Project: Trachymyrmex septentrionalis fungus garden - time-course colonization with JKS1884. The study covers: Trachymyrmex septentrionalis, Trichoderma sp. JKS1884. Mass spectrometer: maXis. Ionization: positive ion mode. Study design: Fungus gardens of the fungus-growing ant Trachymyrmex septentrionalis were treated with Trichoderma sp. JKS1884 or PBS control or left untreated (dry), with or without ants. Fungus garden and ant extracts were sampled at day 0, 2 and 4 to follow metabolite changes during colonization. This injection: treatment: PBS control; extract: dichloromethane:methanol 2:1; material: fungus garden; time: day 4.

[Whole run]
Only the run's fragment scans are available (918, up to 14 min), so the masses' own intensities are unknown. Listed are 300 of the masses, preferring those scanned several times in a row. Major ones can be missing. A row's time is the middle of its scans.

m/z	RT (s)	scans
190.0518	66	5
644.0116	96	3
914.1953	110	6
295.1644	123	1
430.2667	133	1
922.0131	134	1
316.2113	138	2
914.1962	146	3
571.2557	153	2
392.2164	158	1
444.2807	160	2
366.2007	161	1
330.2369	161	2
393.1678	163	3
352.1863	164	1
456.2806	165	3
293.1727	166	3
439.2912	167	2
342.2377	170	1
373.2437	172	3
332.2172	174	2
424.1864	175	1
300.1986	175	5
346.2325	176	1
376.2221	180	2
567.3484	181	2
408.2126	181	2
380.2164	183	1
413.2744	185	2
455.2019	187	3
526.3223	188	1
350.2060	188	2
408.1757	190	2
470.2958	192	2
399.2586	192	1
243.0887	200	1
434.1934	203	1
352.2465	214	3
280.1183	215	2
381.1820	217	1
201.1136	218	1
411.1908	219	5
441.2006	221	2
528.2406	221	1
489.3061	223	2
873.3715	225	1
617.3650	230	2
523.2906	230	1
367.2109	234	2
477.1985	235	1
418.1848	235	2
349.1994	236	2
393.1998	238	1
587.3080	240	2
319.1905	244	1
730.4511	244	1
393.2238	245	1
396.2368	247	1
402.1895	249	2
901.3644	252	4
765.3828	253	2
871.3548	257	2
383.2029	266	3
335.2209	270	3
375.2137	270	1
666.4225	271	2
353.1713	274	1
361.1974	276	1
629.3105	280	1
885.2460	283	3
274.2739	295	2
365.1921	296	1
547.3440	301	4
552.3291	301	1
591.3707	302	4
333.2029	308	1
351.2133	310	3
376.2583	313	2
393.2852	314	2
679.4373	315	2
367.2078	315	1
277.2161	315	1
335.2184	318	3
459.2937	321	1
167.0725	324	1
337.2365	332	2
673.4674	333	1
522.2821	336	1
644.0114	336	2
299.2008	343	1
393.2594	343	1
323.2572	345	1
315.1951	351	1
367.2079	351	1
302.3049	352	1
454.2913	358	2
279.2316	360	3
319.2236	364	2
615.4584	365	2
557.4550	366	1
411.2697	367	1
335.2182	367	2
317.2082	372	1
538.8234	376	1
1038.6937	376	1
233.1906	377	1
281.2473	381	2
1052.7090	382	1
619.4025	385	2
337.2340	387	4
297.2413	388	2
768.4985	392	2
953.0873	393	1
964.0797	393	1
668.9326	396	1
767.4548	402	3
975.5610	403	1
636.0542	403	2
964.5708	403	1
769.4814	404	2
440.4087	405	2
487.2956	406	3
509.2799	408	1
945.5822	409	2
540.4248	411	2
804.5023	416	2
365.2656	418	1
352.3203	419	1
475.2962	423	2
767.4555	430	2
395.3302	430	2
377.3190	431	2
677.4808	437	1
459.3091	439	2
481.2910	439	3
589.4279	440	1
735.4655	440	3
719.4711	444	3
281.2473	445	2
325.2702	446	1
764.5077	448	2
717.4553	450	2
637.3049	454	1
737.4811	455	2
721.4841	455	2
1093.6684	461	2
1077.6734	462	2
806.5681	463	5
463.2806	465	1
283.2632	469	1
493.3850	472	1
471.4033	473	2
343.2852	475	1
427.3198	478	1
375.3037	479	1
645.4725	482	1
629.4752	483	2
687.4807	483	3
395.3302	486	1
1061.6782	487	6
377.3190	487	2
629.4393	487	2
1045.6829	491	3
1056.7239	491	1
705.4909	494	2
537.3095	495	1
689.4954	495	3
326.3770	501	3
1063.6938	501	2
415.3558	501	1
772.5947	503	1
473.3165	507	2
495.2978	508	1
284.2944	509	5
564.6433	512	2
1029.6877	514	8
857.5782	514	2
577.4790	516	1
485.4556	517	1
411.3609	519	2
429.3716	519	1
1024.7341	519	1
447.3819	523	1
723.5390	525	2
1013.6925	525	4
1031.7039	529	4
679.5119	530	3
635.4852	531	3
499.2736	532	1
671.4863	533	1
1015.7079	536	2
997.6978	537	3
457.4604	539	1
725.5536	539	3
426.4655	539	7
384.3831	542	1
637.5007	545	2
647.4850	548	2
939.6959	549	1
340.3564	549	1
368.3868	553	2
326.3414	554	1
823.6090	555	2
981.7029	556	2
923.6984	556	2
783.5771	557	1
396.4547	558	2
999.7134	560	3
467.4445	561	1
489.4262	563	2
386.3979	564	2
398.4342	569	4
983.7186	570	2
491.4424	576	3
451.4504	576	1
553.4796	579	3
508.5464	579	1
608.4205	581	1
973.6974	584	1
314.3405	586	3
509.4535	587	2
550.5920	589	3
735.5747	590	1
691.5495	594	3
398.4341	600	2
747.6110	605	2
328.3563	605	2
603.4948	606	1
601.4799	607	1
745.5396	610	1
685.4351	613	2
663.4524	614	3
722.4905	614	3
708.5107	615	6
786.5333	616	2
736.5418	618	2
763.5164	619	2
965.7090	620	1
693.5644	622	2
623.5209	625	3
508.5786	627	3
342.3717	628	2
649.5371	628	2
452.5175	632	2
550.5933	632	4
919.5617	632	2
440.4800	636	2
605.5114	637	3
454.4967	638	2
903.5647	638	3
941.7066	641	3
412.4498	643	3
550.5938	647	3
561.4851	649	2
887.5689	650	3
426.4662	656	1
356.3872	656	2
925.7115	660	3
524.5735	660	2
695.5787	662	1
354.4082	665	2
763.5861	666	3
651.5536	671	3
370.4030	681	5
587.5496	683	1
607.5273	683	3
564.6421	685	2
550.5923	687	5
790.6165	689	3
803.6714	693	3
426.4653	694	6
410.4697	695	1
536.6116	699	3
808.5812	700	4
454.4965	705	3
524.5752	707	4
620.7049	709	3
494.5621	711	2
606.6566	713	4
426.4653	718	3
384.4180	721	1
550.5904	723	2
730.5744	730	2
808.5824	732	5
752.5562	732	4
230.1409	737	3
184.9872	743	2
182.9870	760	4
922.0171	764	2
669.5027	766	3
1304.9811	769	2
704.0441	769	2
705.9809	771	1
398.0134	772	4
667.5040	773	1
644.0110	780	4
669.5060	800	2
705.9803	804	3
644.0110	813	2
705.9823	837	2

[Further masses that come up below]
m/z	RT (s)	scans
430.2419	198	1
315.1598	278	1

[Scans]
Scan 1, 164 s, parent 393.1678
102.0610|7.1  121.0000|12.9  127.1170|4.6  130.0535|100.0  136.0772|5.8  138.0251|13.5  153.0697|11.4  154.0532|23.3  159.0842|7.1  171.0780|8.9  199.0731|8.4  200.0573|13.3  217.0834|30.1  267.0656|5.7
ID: C16H29N2O7S+; most likely C16H28N2O7S as [M+H]+. No structure assigned. Estimated probability 0.86.
Peaks: 130.0535 = C8H6N2+•; 136.0772 = C8H10NO+; 138.0251 = C6H6N2S+•; 159.0842 = C8H15OS+; 171.0780 = C7H11N2O3+; 199.0731 = C8H11N2O4+; 200.0573 = C8H10NO5+; 217.0834 = C8H13N2O5+; 267.0656 = C8H15N2O6S+

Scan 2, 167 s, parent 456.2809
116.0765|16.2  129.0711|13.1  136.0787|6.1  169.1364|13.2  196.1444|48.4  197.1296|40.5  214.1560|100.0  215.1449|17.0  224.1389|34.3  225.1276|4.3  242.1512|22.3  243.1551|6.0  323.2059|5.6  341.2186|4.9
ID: Tentatively Gln-Leu-Val-Pro, CC(C)CC(NC(=O)C(N)CCC(N)=O)C(=O)NC(C(=O)N1CCCC1C(=O)O)C(C)C or a related isomer (C21H37N5O6, [M+H]+). Estimated probability 0.51. Likely class: Carboxylic acids and derivatives.
Chance of each structure for C21H37N5O6 [M+H]+: Gln-Leu-Val-Pro, CC(C)CC(NC(=O)C(N)CCC(N)=O)C(=O)NC(C(=O)N1CCCC1C(=O)O)C(C)C, p=0.23; CCC(C)C(NC(=O)C(N)CCC(N)=O)C(=O)NC(C(=O)N1CCCC1C(=O)O)C(C)C (in silico), p=0.06; none of these, p=0.71
Peaks: 129.0711 = C10H9+; 196.1444 = C10H18N3O+; 197.1296 = C10H17N2O2+; 214.1560 = C10H20N3O2+; 215.1449 = C15H19O+; 225.1276 = C16H17O+; 242.1512 = C11H20N3O3+; 341.2186 = C16H29N4O4+

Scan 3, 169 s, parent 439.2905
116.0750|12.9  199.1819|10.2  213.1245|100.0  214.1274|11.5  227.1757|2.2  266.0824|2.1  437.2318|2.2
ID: Tentatively CCC(C)C(N)C(=O)NC(CC(C)C)C(=O)N1CCCC1C(=O)N1CCCC1C(=O)O or a related isomer (C22H38N4O5, [M+H]+). Estimated probability 0.51. Likely class: Polypeptides.
Chance of each structure for C22H38N4O5 [M+H]+: CCC(C)C(N)C(=O)NC(CC(C)C)C(=O)N1CCCC1C(=O)N1CCCC1C(=O)O, p=0.15; CCC(C)C(NC(=O)C(N)CC(C)C)C(=O)N1CCCC1C(=O)N1CCCC1C(=O)O (in silico), p=0.06; CC(C)CC(N)C(=O)NC(CC(C)C)C(=O)N1CCCC1C(=O)N1CCCC1C(=O)O (in silico), p=0.05; CCC(C)C(N)C(=O)NC(C(=O)N1CCCC1C(=O)N1CCCC1C(=O)O)C(C)CC (in silico), p=0.04; none of these, p=0.70
Peaks: 199.1819 = C11H23N2O+; 213.1245 = C10H17N2O3+

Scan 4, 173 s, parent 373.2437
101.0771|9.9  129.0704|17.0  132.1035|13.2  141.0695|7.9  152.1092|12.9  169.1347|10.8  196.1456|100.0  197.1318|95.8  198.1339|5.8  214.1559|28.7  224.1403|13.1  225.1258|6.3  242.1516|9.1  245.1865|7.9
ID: C17H33N4O5+; most likely C17H32N4O5 as [M+H]+. No structure assigned. Estimated probability 0.94.
Chance of each structure for C17H32N4O5 [M+H]+: Gln-Leu-Leu, CC(C)CC(NC(=O)C(CC(C)C)NC(=O)C(N)CCC(N)=O)C(=O)O, p=0.05; Gln-Ile-Ile, CCC(C)C(NC(=O)C(NC(=O)C(N)CCC(N)=O)C(C)CC)C(=O)O, p=0.04; Gln-Ile-Leu, CCC(C)C(NC(=O)C(N)CCC(N)=O)C(=O)NC(CC(C)C)C(=O)O, p=0.03; none of these, p=0.88
Peaks: 129.0704 = C10H9+; 132.1035 = C6H14NO2+; 169.1347 = C9H17N2O+; 196.1456 = C10H18N3O+; 214.1559 = C10H20N3O2+; 224.1403 = C11H18N3O2+; 225.1258 = C11H17N2O3+; 242.1516 = C11H20N3O3+; 245.1865 = C12H25N2O3+

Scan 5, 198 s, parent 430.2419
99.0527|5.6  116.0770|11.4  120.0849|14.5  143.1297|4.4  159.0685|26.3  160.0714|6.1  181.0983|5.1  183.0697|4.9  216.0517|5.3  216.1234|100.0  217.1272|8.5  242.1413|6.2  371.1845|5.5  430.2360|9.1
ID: Likely COC(=O)CCC(=O)OCCN1C(C)(C)CC(OC(=O)CCC(=O)OC)CC1(C)C (C21H35NO8, [M+H]+). A better scan would help confirm this. Estimated probability 0.73.
Chance of each structure for C21H35NO8 [M+H]+: COC(=O)CCC(=O)OCCN1C(C)(C)CC(OC(=O)CCC(=O)OC)CC1(C)C, p=0.73; none of these, p=0.27
Peaks: 159.0685 = C10H9NO+•; 216.0517 = C8H10NO6+; 216.1234 = C10H18NO4+; 242.1413 = C12H20NO4+

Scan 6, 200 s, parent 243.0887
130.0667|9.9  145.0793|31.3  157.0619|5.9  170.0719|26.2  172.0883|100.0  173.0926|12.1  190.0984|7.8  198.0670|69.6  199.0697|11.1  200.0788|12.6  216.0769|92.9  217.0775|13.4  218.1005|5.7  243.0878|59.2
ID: C12H10N4O2, seen as [M+H]+. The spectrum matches lumichrome, Cc1cc2nc3[nH]c(=O)[nH]c(=O)c3nc2cc1C (MSI level 2). (Pteridines and derivatives).
Peaks: 130.0667 = C9H8N+; 170.0719 = C10H8N3+ (loss of C2H3NO2); 172.0883 = C10H10N3+ (loss of C2HNO2); 198.0670 = C11H8N3O+ (loss of CH3NO); 216.0769 = C11H10N3O2+ (loss of HCN); 243.0878 = precursor

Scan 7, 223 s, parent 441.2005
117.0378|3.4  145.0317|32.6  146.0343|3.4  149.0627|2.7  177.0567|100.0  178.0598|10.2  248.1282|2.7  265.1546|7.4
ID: Diferuloyl putrescine, C24H28N2O6, [M+H]+, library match (level 2). SMILES COc1cc(C=CC(=O)NCCCCNC(=O)C=Cc2ccc(O)c(OC)c2)ccc1O. Class: Benzenoids > Phenols.
Peaks: 177.0567 = C10H9O3+ feruloyl acylium; 248.1282 = C14H18NO3+ (*CCCCNC(=O)C=Cc1ccc(O)c(OC)c1); 265.1546 = C14H21N2O3+ (*NCCCCNC(=O)C=Cc1ccc(O)c(OC)c1)

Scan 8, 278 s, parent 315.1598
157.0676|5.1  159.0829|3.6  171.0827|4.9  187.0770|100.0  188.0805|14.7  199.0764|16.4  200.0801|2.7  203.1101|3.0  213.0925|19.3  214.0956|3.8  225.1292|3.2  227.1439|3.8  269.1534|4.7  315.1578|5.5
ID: Tentatively CC(=O)c1ccc2c(c1)C(=O)CC1C(C)(C(=O)O)CCCC21C (C19H22O4, [M+H]+). Estimated probability 0.60. Likely class: Prenol lipids.
Chance of each structure for C19H22O4 [M+H]+: CC(=O)c1ccc2c(c1)C(=O)CC1C(C)(C(=O)O)CCCC21C, p=0.60; none of these, p=0.40
Peaks: 187.0770 = C12H11O2+; 199.0764 = C13H11O2+; 213.0925 = C14H13O2+; 269.1534 = C18H21O2+ (loss of CH2O2); 315.1578 = precursor

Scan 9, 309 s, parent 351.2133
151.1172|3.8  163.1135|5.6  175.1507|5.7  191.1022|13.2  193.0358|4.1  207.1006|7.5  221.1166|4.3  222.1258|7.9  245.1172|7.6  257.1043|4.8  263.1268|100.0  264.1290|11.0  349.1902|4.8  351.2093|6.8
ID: C18H32NaO5+; most likely C18H32O5 as [M+Na]+. No structure assigned. A better scan would help confirm this. Estimated probability 0.90.
Peaks: 163.1135 = C11H15O+; 207.1006 = C10H16NaO3+; 221.1166 = C11H18NaO3+; 263.1268 = C13H20NaO4+ (loss of C5H12O)

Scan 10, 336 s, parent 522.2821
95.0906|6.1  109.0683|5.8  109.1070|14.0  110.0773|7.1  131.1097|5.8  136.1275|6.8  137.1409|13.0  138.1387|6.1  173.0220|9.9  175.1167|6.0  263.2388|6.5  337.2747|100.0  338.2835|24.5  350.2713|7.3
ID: Probably LPS 18:2, C24H44NO9P, as [M+H]+. Estimated probability 0.75.
Peaks: 173.0220 = C3H10O6P+; 263.2388 = C18H31O+; 337.2747 = C21H37O3+; 338.2835 = C17H41NO3P+; 350.2713 = C21H36NO3+

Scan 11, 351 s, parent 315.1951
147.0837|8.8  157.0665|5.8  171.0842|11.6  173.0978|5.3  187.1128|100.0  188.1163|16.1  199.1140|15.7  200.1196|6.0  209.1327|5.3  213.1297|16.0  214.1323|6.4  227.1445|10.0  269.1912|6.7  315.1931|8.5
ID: 1,4a-dimethyl-9-oxo-7-propan-2-yl-3,4,10,10a-tetrahydro-2H-phenanthrene-1-carboxylic acid, C20H26O3, [M+H]+, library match (level 2). SMILES c1cc2c(cc1C(C)C)C(=O)CC1C(C)(C(=O)O)CCCC21C. Compound class: Lipids and lipid-like molecules / Prenol lipids.
Peaks: 157.0665 = C11H9O+; 173.0978 = C12H13O+; 187.1128 = C13H15O+; 199.1140 = C14H15O+; 209.1327 = C16H17+; 213.1297 = C15H17O+; 227.1445 = C16H19O+ (loss of C4H8O2); 269.1912 = C19H25O+ (loss of CH2O2)

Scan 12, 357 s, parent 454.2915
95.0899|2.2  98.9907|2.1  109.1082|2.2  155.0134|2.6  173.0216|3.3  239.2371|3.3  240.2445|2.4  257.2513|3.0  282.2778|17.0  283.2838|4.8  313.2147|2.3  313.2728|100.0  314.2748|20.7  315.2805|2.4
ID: lysophosphatidylethanolamine; LPE 16:0; C21H44NO7P; [M+H]+.

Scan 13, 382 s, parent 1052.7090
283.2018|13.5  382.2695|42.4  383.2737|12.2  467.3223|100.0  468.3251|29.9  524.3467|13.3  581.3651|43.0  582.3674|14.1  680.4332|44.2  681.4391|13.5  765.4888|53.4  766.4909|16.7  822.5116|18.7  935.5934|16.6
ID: Tentatively CCCCCCCC(=O)NC(C)(CC)C(=O)NCC(=O)NC(C(=O)NC(C)(C)C(=O)NCC(=O)NCC(=O)NC(C(=O)NC(C)(C)C(=O)NCC(=O)NC(C(=O)NC(CO)CC(C)C)C(C)CC)C(C)C)C(C)C or a related isomer (C51H93N11O12, [M+H]+). Estimated probability 0.52. Likely class: Polypeptides.
Chance of each structure for C51H93N11O12 [M+H]+: CCCCCCCC(=O)NC(C)(CC)C(=O)NCC(=O)NC(C(=O)NC(C)(C)C(=O)NCC(=O)NCC(=O)NC(C(=O)NC(C)(C)C(=O)NCC(=O)NC(C(=O)NC(CO)CC(C)C)C(C)CC)C(C)C)C(C)C, p=0.31; Hypocrin NPDG G, CCCCCCCC(=O)NC(C)(C)C(=O)NCC(=O)NC(CC(C)C)C(=O)NC(C)(C)C(=O)NCC(=O)NCC(=O)NC(C(=O)NC(C)(C)C(=O)NCC(=O)NC(C(=O)NC(CO)CC(C)C)C(C)CC)C(C)C, p=0.04; none of these, p=0.65
Peaks: 935.5934 = C45H79N10O11+

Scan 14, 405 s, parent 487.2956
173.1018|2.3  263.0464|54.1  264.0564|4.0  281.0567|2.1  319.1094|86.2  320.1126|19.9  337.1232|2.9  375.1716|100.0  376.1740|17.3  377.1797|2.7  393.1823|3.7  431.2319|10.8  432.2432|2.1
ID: Tentatively CC(C)(C)c1cc2c(c(C(C)(C)C)c1)OP(=O)(O)Oc1c(cc(C(C)(C)C)cc1C(C)(C)C)C2 (C29H43O4P, [M+H]+). Estimated probability 0.57. Likely class: Organic phosphoric acids and derivatives.
Chance of each structure for C29H43O4P [M+H]+: CC(C)(C)c1cc2c(c(C(C)(C)C)c1)OP(=O)(O)Oc1c(cc(C(C)(C)C)cc1C(C)(C)C)C2, p=0.57; none of these, p=0.43
Peaks: 263.0464 = C13H12O4P+; 319.1094 = C17H20O4P+; 375.1716 = C21H28O4P+

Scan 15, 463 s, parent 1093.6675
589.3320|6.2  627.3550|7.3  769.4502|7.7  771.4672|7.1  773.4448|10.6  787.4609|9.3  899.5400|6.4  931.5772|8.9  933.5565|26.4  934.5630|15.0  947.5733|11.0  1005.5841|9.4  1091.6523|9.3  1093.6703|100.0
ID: A weak lead: PI 52:10, C61H99O13P, [M+Na]+. This ion alone may not settle the call. Estimated probability 0.53.
Peaks: 899.5400 = C49H81NaO11P+; 1005.5841 = C56H87NaO12P+ (loss of C5H12O); 1093.6703 = precursor

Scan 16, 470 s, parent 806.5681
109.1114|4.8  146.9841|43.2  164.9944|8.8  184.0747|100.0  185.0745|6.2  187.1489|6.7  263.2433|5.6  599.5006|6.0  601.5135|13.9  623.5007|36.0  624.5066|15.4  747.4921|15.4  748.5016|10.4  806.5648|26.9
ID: C46H81NO8P+; most likely C46H80NO8P as [M+H]+. No structure assigned. Estimated probability 0.90. Likely class: Glycerophospholipids.
Peaks: 146.9841 = C4H4O4P+; 184.0747 = C5H15NO4P+; 187.1489 = C14H19+; 806.5648 = precursor

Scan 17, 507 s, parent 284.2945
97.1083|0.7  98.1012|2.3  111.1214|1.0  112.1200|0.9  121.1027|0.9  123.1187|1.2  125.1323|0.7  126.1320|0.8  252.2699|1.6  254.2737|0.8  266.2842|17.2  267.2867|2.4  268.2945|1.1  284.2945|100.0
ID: C18H38NO+; most likely C18H37NO as [M+H]+. No structure assigned. Estimated probability 0.91.
Peaks: 121.1027 = C9H13+; 125.1323 = C9H17+; 252.2699 = C17H34N+ (loss of CH4O); 266.2842 = C18H36N+ (loss of H2O); 284.2945 = precursor

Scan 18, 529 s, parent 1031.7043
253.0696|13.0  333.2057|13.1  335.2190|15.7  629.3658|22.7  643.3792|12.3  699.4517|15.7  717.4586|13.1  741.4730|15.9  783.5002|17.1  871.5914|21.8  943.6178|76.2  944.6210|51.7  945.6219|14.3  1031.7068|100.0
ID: Tentatively mannosyl undecaprenyl phosphate, CC(C)=CCCC(C)=CCCC(C)=CCCC(C)=CCCC(C)=CCCC(C)=CCCC(C)=CCCC(C)=CCCC(C)=CCCC(C)=CCCC(C)=CCOP(=O)(O)OC1OC(CO)C(O)C(O)C1O or a related isomer (C61H101O9P, [M+Na]+). This ion alone may not settle the call. Estimated probability 0.61.
Peaks: 253.0696 = C10H14NaO6+; 335.2190 = C18H32NaO4+; 943.6178 = C56H89NaO8P+ (loss of C5H12O); 1031.7068 = precursor

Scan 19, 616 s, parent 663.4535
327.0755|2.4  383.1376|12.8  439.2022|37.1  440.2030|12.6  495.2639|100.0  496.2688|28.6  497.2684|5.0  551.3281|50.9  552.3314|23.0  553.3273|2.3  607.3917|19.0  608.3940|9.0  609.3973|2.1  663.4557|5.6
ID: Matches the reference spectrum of Tris(2,4-di-tert-butylphenyl)phosphate. Formula C42H63O4P, ion [M+H]+, structure CC(C)(C)c1ccc(OP(=O)(Oc2ccc(C(C)(C)C)cc2C(C)(C)C)Oc2ccc(C(C)(C)C)cc2C(C)(C)C)c(C(C)(C)C)c1. Belongs to Organic acids and derivatives / Organic phosphoric acids and derivatives.
Peaks: 551.3281 = C34H48O4P+; 607.3917 = C38H56O4P+ (loss of C4H8); 663.4557 = precursor

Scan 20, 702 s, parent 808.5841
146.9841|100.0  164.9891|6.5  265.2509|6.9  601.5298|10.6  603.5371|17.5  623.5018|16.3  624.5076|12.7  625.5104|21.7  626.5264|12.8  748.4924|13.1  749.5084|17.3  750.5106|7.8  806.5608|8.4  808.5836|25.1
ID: Probably PC 38:5, C46H82NO8P, as [M+H]+. Estimated probability 0.75.
Peaks: 146.9841 = C4H4O4P+; 603.5371 = C39H71O4+; 623.5018 = C34H72O7P+; 626.5264 = C37H73NO4P+; 808.5836 = precursor

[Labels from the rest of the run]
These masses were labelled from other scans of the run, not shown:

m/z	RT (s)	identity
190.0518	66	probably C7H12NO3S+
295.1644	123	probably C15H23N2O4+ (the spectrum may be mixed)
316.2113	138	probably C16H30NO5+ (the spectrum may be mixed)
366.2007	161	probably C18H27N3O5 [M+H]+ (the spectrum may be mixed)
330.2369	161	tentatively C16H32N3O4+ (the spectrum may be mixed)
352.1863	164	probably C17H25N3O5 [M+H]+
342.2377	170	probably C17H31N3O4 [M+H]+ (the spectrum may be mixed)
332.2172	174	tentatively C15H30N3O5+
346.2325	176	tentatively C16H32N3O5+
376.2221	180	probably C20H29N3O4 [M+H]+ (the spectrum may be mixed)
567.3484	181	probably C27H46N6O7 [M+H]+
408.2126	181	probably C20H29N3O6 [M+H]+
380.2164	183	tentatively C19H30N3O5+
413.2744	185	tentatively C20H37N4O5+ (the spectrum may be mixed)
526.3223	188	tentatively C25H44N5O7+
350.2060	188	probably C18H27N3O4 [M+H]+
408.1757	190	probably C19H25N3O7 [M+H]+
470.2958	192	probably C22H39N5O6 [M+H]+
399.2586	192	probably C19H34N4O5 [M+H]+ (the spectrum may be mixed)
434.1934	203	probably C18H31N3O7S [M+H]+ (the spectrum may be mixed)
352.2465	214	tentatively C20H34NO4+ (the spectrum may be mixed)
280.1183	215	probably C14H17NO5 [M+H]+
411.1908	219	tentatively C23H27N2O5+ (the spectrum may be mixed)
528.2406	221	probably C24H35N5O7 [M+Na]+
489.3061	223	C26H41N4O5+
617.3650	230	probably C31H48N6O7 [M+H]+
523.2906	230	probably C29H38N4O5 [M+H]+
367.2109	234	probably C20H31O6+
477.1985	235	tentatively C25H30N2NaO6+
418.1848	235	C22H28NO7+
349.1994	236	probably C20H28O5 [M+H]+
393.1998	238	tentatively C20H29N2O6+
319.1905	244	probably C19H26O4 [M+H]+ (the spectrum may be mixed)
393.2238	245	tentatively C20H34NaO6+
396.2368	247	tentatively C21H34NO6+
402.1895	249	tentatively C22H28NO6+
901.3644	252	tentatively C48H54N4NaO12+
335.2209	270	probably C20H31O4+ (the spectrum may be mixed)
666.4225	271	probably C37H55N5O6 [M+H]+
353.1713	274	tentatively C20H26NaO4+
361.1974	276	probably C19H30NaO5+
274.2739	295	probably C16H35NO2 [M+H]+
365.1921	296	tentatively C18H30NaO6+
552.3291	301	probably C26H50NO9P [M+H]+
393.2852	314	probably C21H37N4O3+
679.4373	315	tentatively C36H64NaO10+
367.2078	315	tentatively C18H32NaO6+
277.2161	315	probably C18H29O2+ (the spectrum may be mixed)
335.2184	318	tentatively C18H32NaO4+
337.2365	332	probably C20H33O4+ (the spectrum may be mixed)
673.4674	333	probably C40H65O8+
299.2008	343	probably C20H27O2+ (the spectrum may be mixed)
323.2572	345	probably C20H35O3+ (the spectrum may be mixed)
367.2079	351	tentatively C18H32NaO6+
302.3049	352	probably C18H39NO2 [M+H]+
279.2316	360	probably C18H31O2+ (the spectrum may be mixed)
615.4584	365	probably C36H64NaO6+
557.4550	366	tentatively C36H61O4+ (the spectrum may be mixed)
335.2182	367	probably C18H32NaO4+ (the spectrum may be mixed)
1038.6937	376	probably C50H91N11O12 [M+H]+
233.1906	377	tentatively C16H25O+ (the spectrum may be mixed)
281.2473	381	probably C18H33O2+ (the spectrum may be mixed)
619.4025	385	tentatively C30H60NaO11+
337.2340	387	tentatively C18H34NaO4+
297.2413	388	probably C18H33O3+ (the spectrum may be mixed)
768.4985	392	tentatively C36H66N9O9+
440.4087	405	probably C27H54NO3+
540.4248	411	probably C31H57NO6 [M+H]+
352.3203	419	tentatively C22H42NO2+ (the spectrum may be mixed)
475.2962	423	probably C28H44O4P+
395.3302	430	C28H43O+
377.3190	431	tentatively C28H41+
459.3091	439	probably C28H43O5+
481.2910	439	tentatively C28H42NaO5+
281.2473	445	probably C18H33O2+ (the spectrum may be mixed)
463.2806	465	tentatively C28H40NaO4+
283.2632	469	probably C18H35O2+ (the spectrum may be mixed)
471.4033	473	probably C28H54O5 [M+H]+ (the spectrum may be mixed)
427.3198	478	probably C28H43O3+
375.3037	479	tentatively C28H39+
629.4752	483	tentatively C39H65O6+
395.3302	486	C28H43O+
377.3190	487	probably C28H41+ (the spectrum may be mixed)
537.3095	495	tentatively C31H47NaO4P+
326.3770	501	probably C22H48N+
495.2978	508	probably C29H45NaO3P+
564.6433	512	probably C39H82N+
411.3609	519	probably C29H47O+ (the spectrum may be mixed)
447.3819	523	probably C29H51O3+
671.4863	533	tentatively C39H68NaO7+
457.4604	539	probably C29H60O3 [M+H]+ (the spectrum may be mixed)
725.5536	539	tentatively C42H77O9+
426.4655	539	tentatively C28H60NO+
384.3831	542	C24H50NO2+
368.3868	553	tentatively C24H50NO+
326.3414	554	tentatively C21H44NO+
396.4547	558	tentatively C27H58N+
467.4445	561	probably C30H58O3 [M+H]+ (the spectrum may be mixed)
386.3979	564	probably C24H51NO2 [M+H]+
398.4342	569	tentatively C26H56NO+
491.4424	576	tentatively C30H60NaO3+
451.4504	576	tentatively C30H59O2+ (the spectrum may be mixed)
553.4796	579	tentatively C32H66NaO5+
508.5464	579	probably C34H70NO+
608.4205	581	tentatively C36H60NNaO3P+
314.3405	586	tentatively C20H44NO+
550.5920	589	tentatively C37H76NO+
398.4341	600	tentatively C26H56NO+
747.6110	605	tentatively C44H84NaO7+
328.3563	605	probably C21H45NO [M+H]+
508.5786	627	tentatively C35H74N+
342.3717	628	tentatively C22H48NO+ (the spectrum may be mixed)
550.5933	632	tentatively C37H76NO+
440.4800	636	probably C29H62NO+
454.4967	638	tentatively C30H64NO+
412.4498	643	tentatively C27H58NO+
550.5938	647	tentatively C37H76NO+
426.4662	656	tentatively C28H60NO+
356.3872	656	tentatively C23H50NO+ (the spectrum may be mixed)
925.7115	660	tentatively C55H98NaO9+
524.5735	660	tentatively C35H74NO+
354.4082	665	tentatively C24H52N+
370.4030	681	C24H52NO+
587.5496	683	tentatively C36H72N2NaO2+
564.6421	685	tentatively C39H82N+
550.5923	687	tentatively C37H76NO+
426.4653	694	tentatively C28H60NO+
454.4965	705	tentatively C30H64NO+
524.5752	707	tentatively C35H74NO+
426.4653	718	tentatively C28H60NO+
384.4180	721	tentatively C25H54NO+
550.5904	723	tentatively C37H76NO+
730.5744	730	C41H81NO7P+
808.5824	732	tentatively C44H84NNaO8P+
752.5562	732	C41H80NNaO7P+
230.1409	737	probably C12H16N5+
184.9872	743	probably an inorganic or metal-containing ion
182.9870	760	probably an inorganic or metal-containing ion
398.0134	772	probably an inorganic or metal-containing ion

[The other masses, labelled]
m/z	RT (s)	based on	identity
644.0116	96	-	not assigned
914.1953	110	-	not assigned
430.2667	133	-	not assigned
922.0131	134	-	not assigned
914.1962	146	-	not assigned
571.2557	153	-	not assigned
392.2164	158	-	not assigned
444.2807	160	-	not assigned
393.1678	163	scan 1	probably C16H28N2O7S [M+H]+
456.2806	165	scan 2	tentatively Gln-Leu-Val-Pro or an isomer, C21H37N5O6 [M+H]+
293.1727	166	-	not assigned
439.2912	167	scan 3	tentatively CCC(C)C(N)C(=O)NC(CC(C)C)C(=O)N1CCCC1C(=O)N1CCCC1C(=O)O or an isomer, C22H38N4O5 [M+H]+
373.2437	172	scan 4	probably C17H32N4O5 [M+H]+
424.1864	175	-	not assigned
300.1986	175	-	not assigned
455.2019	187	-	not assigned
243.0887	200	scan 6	putatively lumichrome, C12H10N4O2 [M+H]+
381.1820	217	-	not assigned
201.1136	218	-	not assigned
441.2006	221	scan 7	putatively Diferuloyl putrescine, C24H28N2O6 [M+H]+
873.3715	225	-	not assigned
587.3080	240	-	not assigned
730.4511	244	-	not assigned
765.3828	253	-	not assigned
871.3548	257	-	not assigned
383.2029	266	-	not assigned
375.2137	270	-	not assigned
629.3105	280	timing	probably [2M+H]+ of the molecule that gives 315.1598 (tentatively CC(=O)c1ccc2c(c1)C(=O)CC1C(C)(C(=O)O)CCCC21C)
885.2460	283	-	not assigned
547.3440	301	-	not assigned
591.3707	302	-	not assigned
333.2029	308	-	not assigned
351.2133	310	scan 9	probably C18H32O5 [M+Na]+
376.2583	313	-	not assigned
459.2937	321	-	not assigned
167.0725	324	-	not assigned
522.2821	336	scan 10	likely LPS 18:2, C24H44NO9P [M+H]+
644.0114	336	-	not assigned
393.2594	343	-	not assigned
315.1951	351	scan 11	putatively 1,4a-dimethyl-9-oxo-7-propan-2-yl-3,4,10,10a-tetrahydro-2H-phenanthrene-1-carboxylic acid, C20H26O3 [M+H]+
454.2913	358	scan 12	LPE 16:0, C21H44NO7P [M+H]+
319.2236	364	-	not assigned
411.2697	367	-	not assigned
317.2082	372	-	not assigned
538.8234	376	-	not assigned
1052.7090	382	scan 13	tentatively CCCCCCCC(=O)NC(C)(CC)C(=O)NCC(=O)NC(C(=O)NC(C)(C)C(=O)NCC(=O)NCC(=O)NC(C(=O)NC(C)(C)C(=O)NCC(=O)NC(C(=O)NC(CO)CC(C)C)C(C)CC)C(C)C)C(C)C or an isomer, C51H93N11O12 [M+H]+
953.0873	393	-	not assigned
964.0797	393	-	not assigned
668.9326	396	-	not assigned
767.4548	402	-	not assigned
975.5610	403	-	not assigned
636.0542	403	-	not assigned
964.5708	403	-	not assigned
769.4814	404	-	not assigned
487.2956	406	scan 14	tentatively CC(C)(C)c1cc2c(c(C(C)(C)C)c1)OP(=O)(O)Oc1c(cc(C(C)(C)C)cc1C(C)(C)C)C2, C29H43O4P [M+H]+, usually a lab contaminant
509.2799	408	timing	probably [M+Na]+ of the molecule that gives 487.2956 (C29H43O4P), usually a lab contaminant
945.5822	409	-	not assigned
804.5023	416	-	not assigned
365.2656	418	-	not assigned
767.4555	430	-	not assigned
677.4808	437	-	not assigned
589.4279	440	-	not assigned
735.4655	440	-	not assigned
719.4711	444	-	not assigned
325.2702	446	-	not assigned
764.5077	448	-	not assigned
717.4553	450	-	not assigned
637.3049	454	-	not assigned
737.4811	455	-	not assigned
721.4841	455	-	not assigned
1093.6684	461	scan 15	tentatively PI 52:10, C61H99O13P [M+Na]+
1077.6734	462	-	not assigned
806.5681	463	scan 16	probably C46H80NO8P [M+H]+
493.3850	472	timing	probably [M+Na]+ of the molecule that gives 471.4033 (C28H54O5)
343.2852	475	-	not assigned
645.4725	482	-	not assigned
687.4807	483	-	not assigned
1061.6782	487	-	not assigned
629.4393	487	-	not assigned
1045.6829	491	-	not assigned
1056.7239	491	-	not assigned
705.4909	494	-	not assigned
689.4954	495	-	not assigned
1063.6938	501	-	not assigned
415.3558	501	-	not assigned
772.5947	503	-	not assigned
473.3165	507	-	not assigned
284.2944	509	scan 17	probably C18H37NO [M+H]+
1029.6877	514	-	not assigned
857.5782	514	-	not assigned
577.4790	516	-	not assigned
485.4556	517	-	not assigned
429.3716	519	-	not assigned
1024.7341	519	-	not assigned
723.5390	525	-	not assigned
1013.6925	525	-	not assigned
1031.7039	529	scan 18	tentatively mannosyl undecaprenyl phosphate or an isomer, C61H101O9P [M+Na]+
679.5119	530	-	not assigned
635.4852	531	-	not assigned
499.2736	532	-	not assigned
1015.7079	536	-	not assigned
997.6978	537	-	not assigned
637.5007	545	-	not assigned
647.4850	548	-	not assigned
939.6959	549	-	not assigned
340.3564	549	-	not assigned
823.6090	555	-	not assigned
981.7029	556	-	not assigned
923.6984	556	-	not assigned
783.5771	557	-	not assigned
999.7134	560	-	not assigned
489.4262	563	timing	probably [M+Na]+ of the molecule that gives 467.4445 (C30H58O3)
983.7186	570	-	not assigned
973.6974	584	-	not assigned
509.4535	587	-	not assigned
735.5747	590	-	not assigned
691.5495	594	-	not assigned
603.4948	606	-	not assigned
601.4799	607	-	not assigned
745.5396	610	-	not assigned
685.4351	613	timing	probably [M+Na]+ of the molecule that gives 663.4524 (putatively Tris(2,4-di-tert-butylphenyl)phosphate), usually a lab contaminant
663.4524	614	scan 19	putatively Tris(2,4-di-tert-butylphenyl)phosphate, C42H63O4P [M+H]+, usually a lab contaminant
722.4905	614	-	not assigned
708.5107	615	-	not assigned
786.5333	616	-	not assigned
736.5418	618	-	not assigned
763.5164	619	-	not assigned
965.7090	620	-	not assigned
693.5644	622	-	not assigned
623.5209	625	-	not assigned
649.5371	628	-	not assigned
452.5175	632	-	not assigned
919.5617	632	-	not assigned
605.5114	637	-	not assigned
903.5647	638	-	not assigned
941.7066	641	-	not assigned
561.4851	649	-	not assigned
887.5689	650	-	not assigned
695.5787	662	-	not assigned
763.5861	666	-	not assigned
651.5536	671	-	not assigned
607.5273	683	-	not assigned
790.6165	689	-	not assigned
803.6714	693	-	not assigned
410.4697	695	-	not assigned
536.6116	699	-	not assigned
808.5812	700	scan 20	likely PC 38:5, C46H82NO8P [M+H]+
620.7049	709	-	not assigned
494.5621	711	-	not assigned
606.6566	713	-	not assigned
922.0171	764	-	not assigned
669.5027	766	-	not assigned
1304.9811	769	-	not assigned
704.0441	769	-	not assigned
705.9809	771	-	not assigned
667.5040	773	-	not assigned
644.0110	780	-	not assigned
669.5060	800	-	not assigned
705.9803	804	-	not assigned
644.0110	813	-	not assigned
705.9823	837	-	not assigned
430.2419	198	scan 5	likely COC(=O)CCC(=O)OCCN1C(C)(C)CC(OC(=O)CCC(=O)OC)CC1(C)C, C21H35NO8 [M+H]+, usually a lab contaminant
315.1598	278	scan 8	tentatively CC(=O)c1ccc2c(c1)C(=O)CC1C(C)(C(=O)O)CCCC21C, C19H22O4 [M+H]+

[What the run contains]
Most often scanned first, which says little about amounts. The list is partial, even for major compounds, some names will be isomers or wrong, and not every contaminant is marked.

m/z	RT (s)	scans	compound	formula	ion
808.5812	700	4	likely PC 38:5	C46H82NO8P	[M+H]+
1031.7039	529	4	tentatively mannosyl undecaprenyl phosphate or an isomer	C61H101O9P	[M+Na]+
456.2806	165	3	tentatively Gln-Leu-Val-Pro or an isomer	C21H37N5O6	[M+H]+
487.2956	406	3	tentatively CC(C)(C)c1cc2c(c(C(C)(C)C)c1)OP(=O)(O)Oc1c(cc(C(C)(C)C)cc1C(C)(C)C)C2, usually a lab contaminant	C29H43O4P	[M+H]+
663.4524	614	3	putatively Tris(2,4-di-tert-butylphenyl)phosphate, usually a lab contaminant	C42H63O4P	[M+H]+
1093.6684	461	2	tentatively PI 52:10	C61H99O13P	[M+Na]+
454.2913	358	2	LPE 16:0	C21H44NO7P	[M+H]+
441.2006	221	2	putatively Diferuloyl putrescine	C24H28N2O6	[M+H]+
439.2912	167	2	tentatively CCC(C)C(N)C(=O)NC(CC(C)C)C(=O)N1CCCC1C(=O)N1CCCC1C(=O)O or an isomer	C22H38N4O5	[M+H]+
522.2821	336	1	likely LPS 18:2	C24H44NO9P	[M+H]+
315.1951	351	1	putatively 1,4a-dimethyl-9-oxo-7-propan-2-yl-3,4,10,10a-tetrahydro-2H-phenanthrene-1-carboxylic acid	C20H26O3	[M+H]+
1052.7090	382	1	tentatively CCCCCCCC(=O)NC(C)(CC)C(=O)NCC(=O)NC(C(=O)NC(C)(C)C(=O)NCC(=O)NCC(=O)NC(C(=O)NC(C)(C)C(=O)NCC(=O)NC(C(=O)NC(CO)CC(C)C)C(C)CC)C(C)C)C(C)C or an isomer	C51H93N11O12	[M+H]+
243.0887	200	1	putatively lumichrome	C12H10N4O2	[M+H]+
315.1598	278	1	tentatively CC(=O)c1ccc2c(c1)C(=O)CC1C(C)(C(=O)O)CCCC21C	C19H22O4	[M+H]+
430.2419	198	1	likely COC(=O)CCC(=O)OCCN1C(C)(C)CC(OC(=O)CCC(=O)OC)CC1(C)C, usually a lab contaminant	C21H35NO8	[M+H]+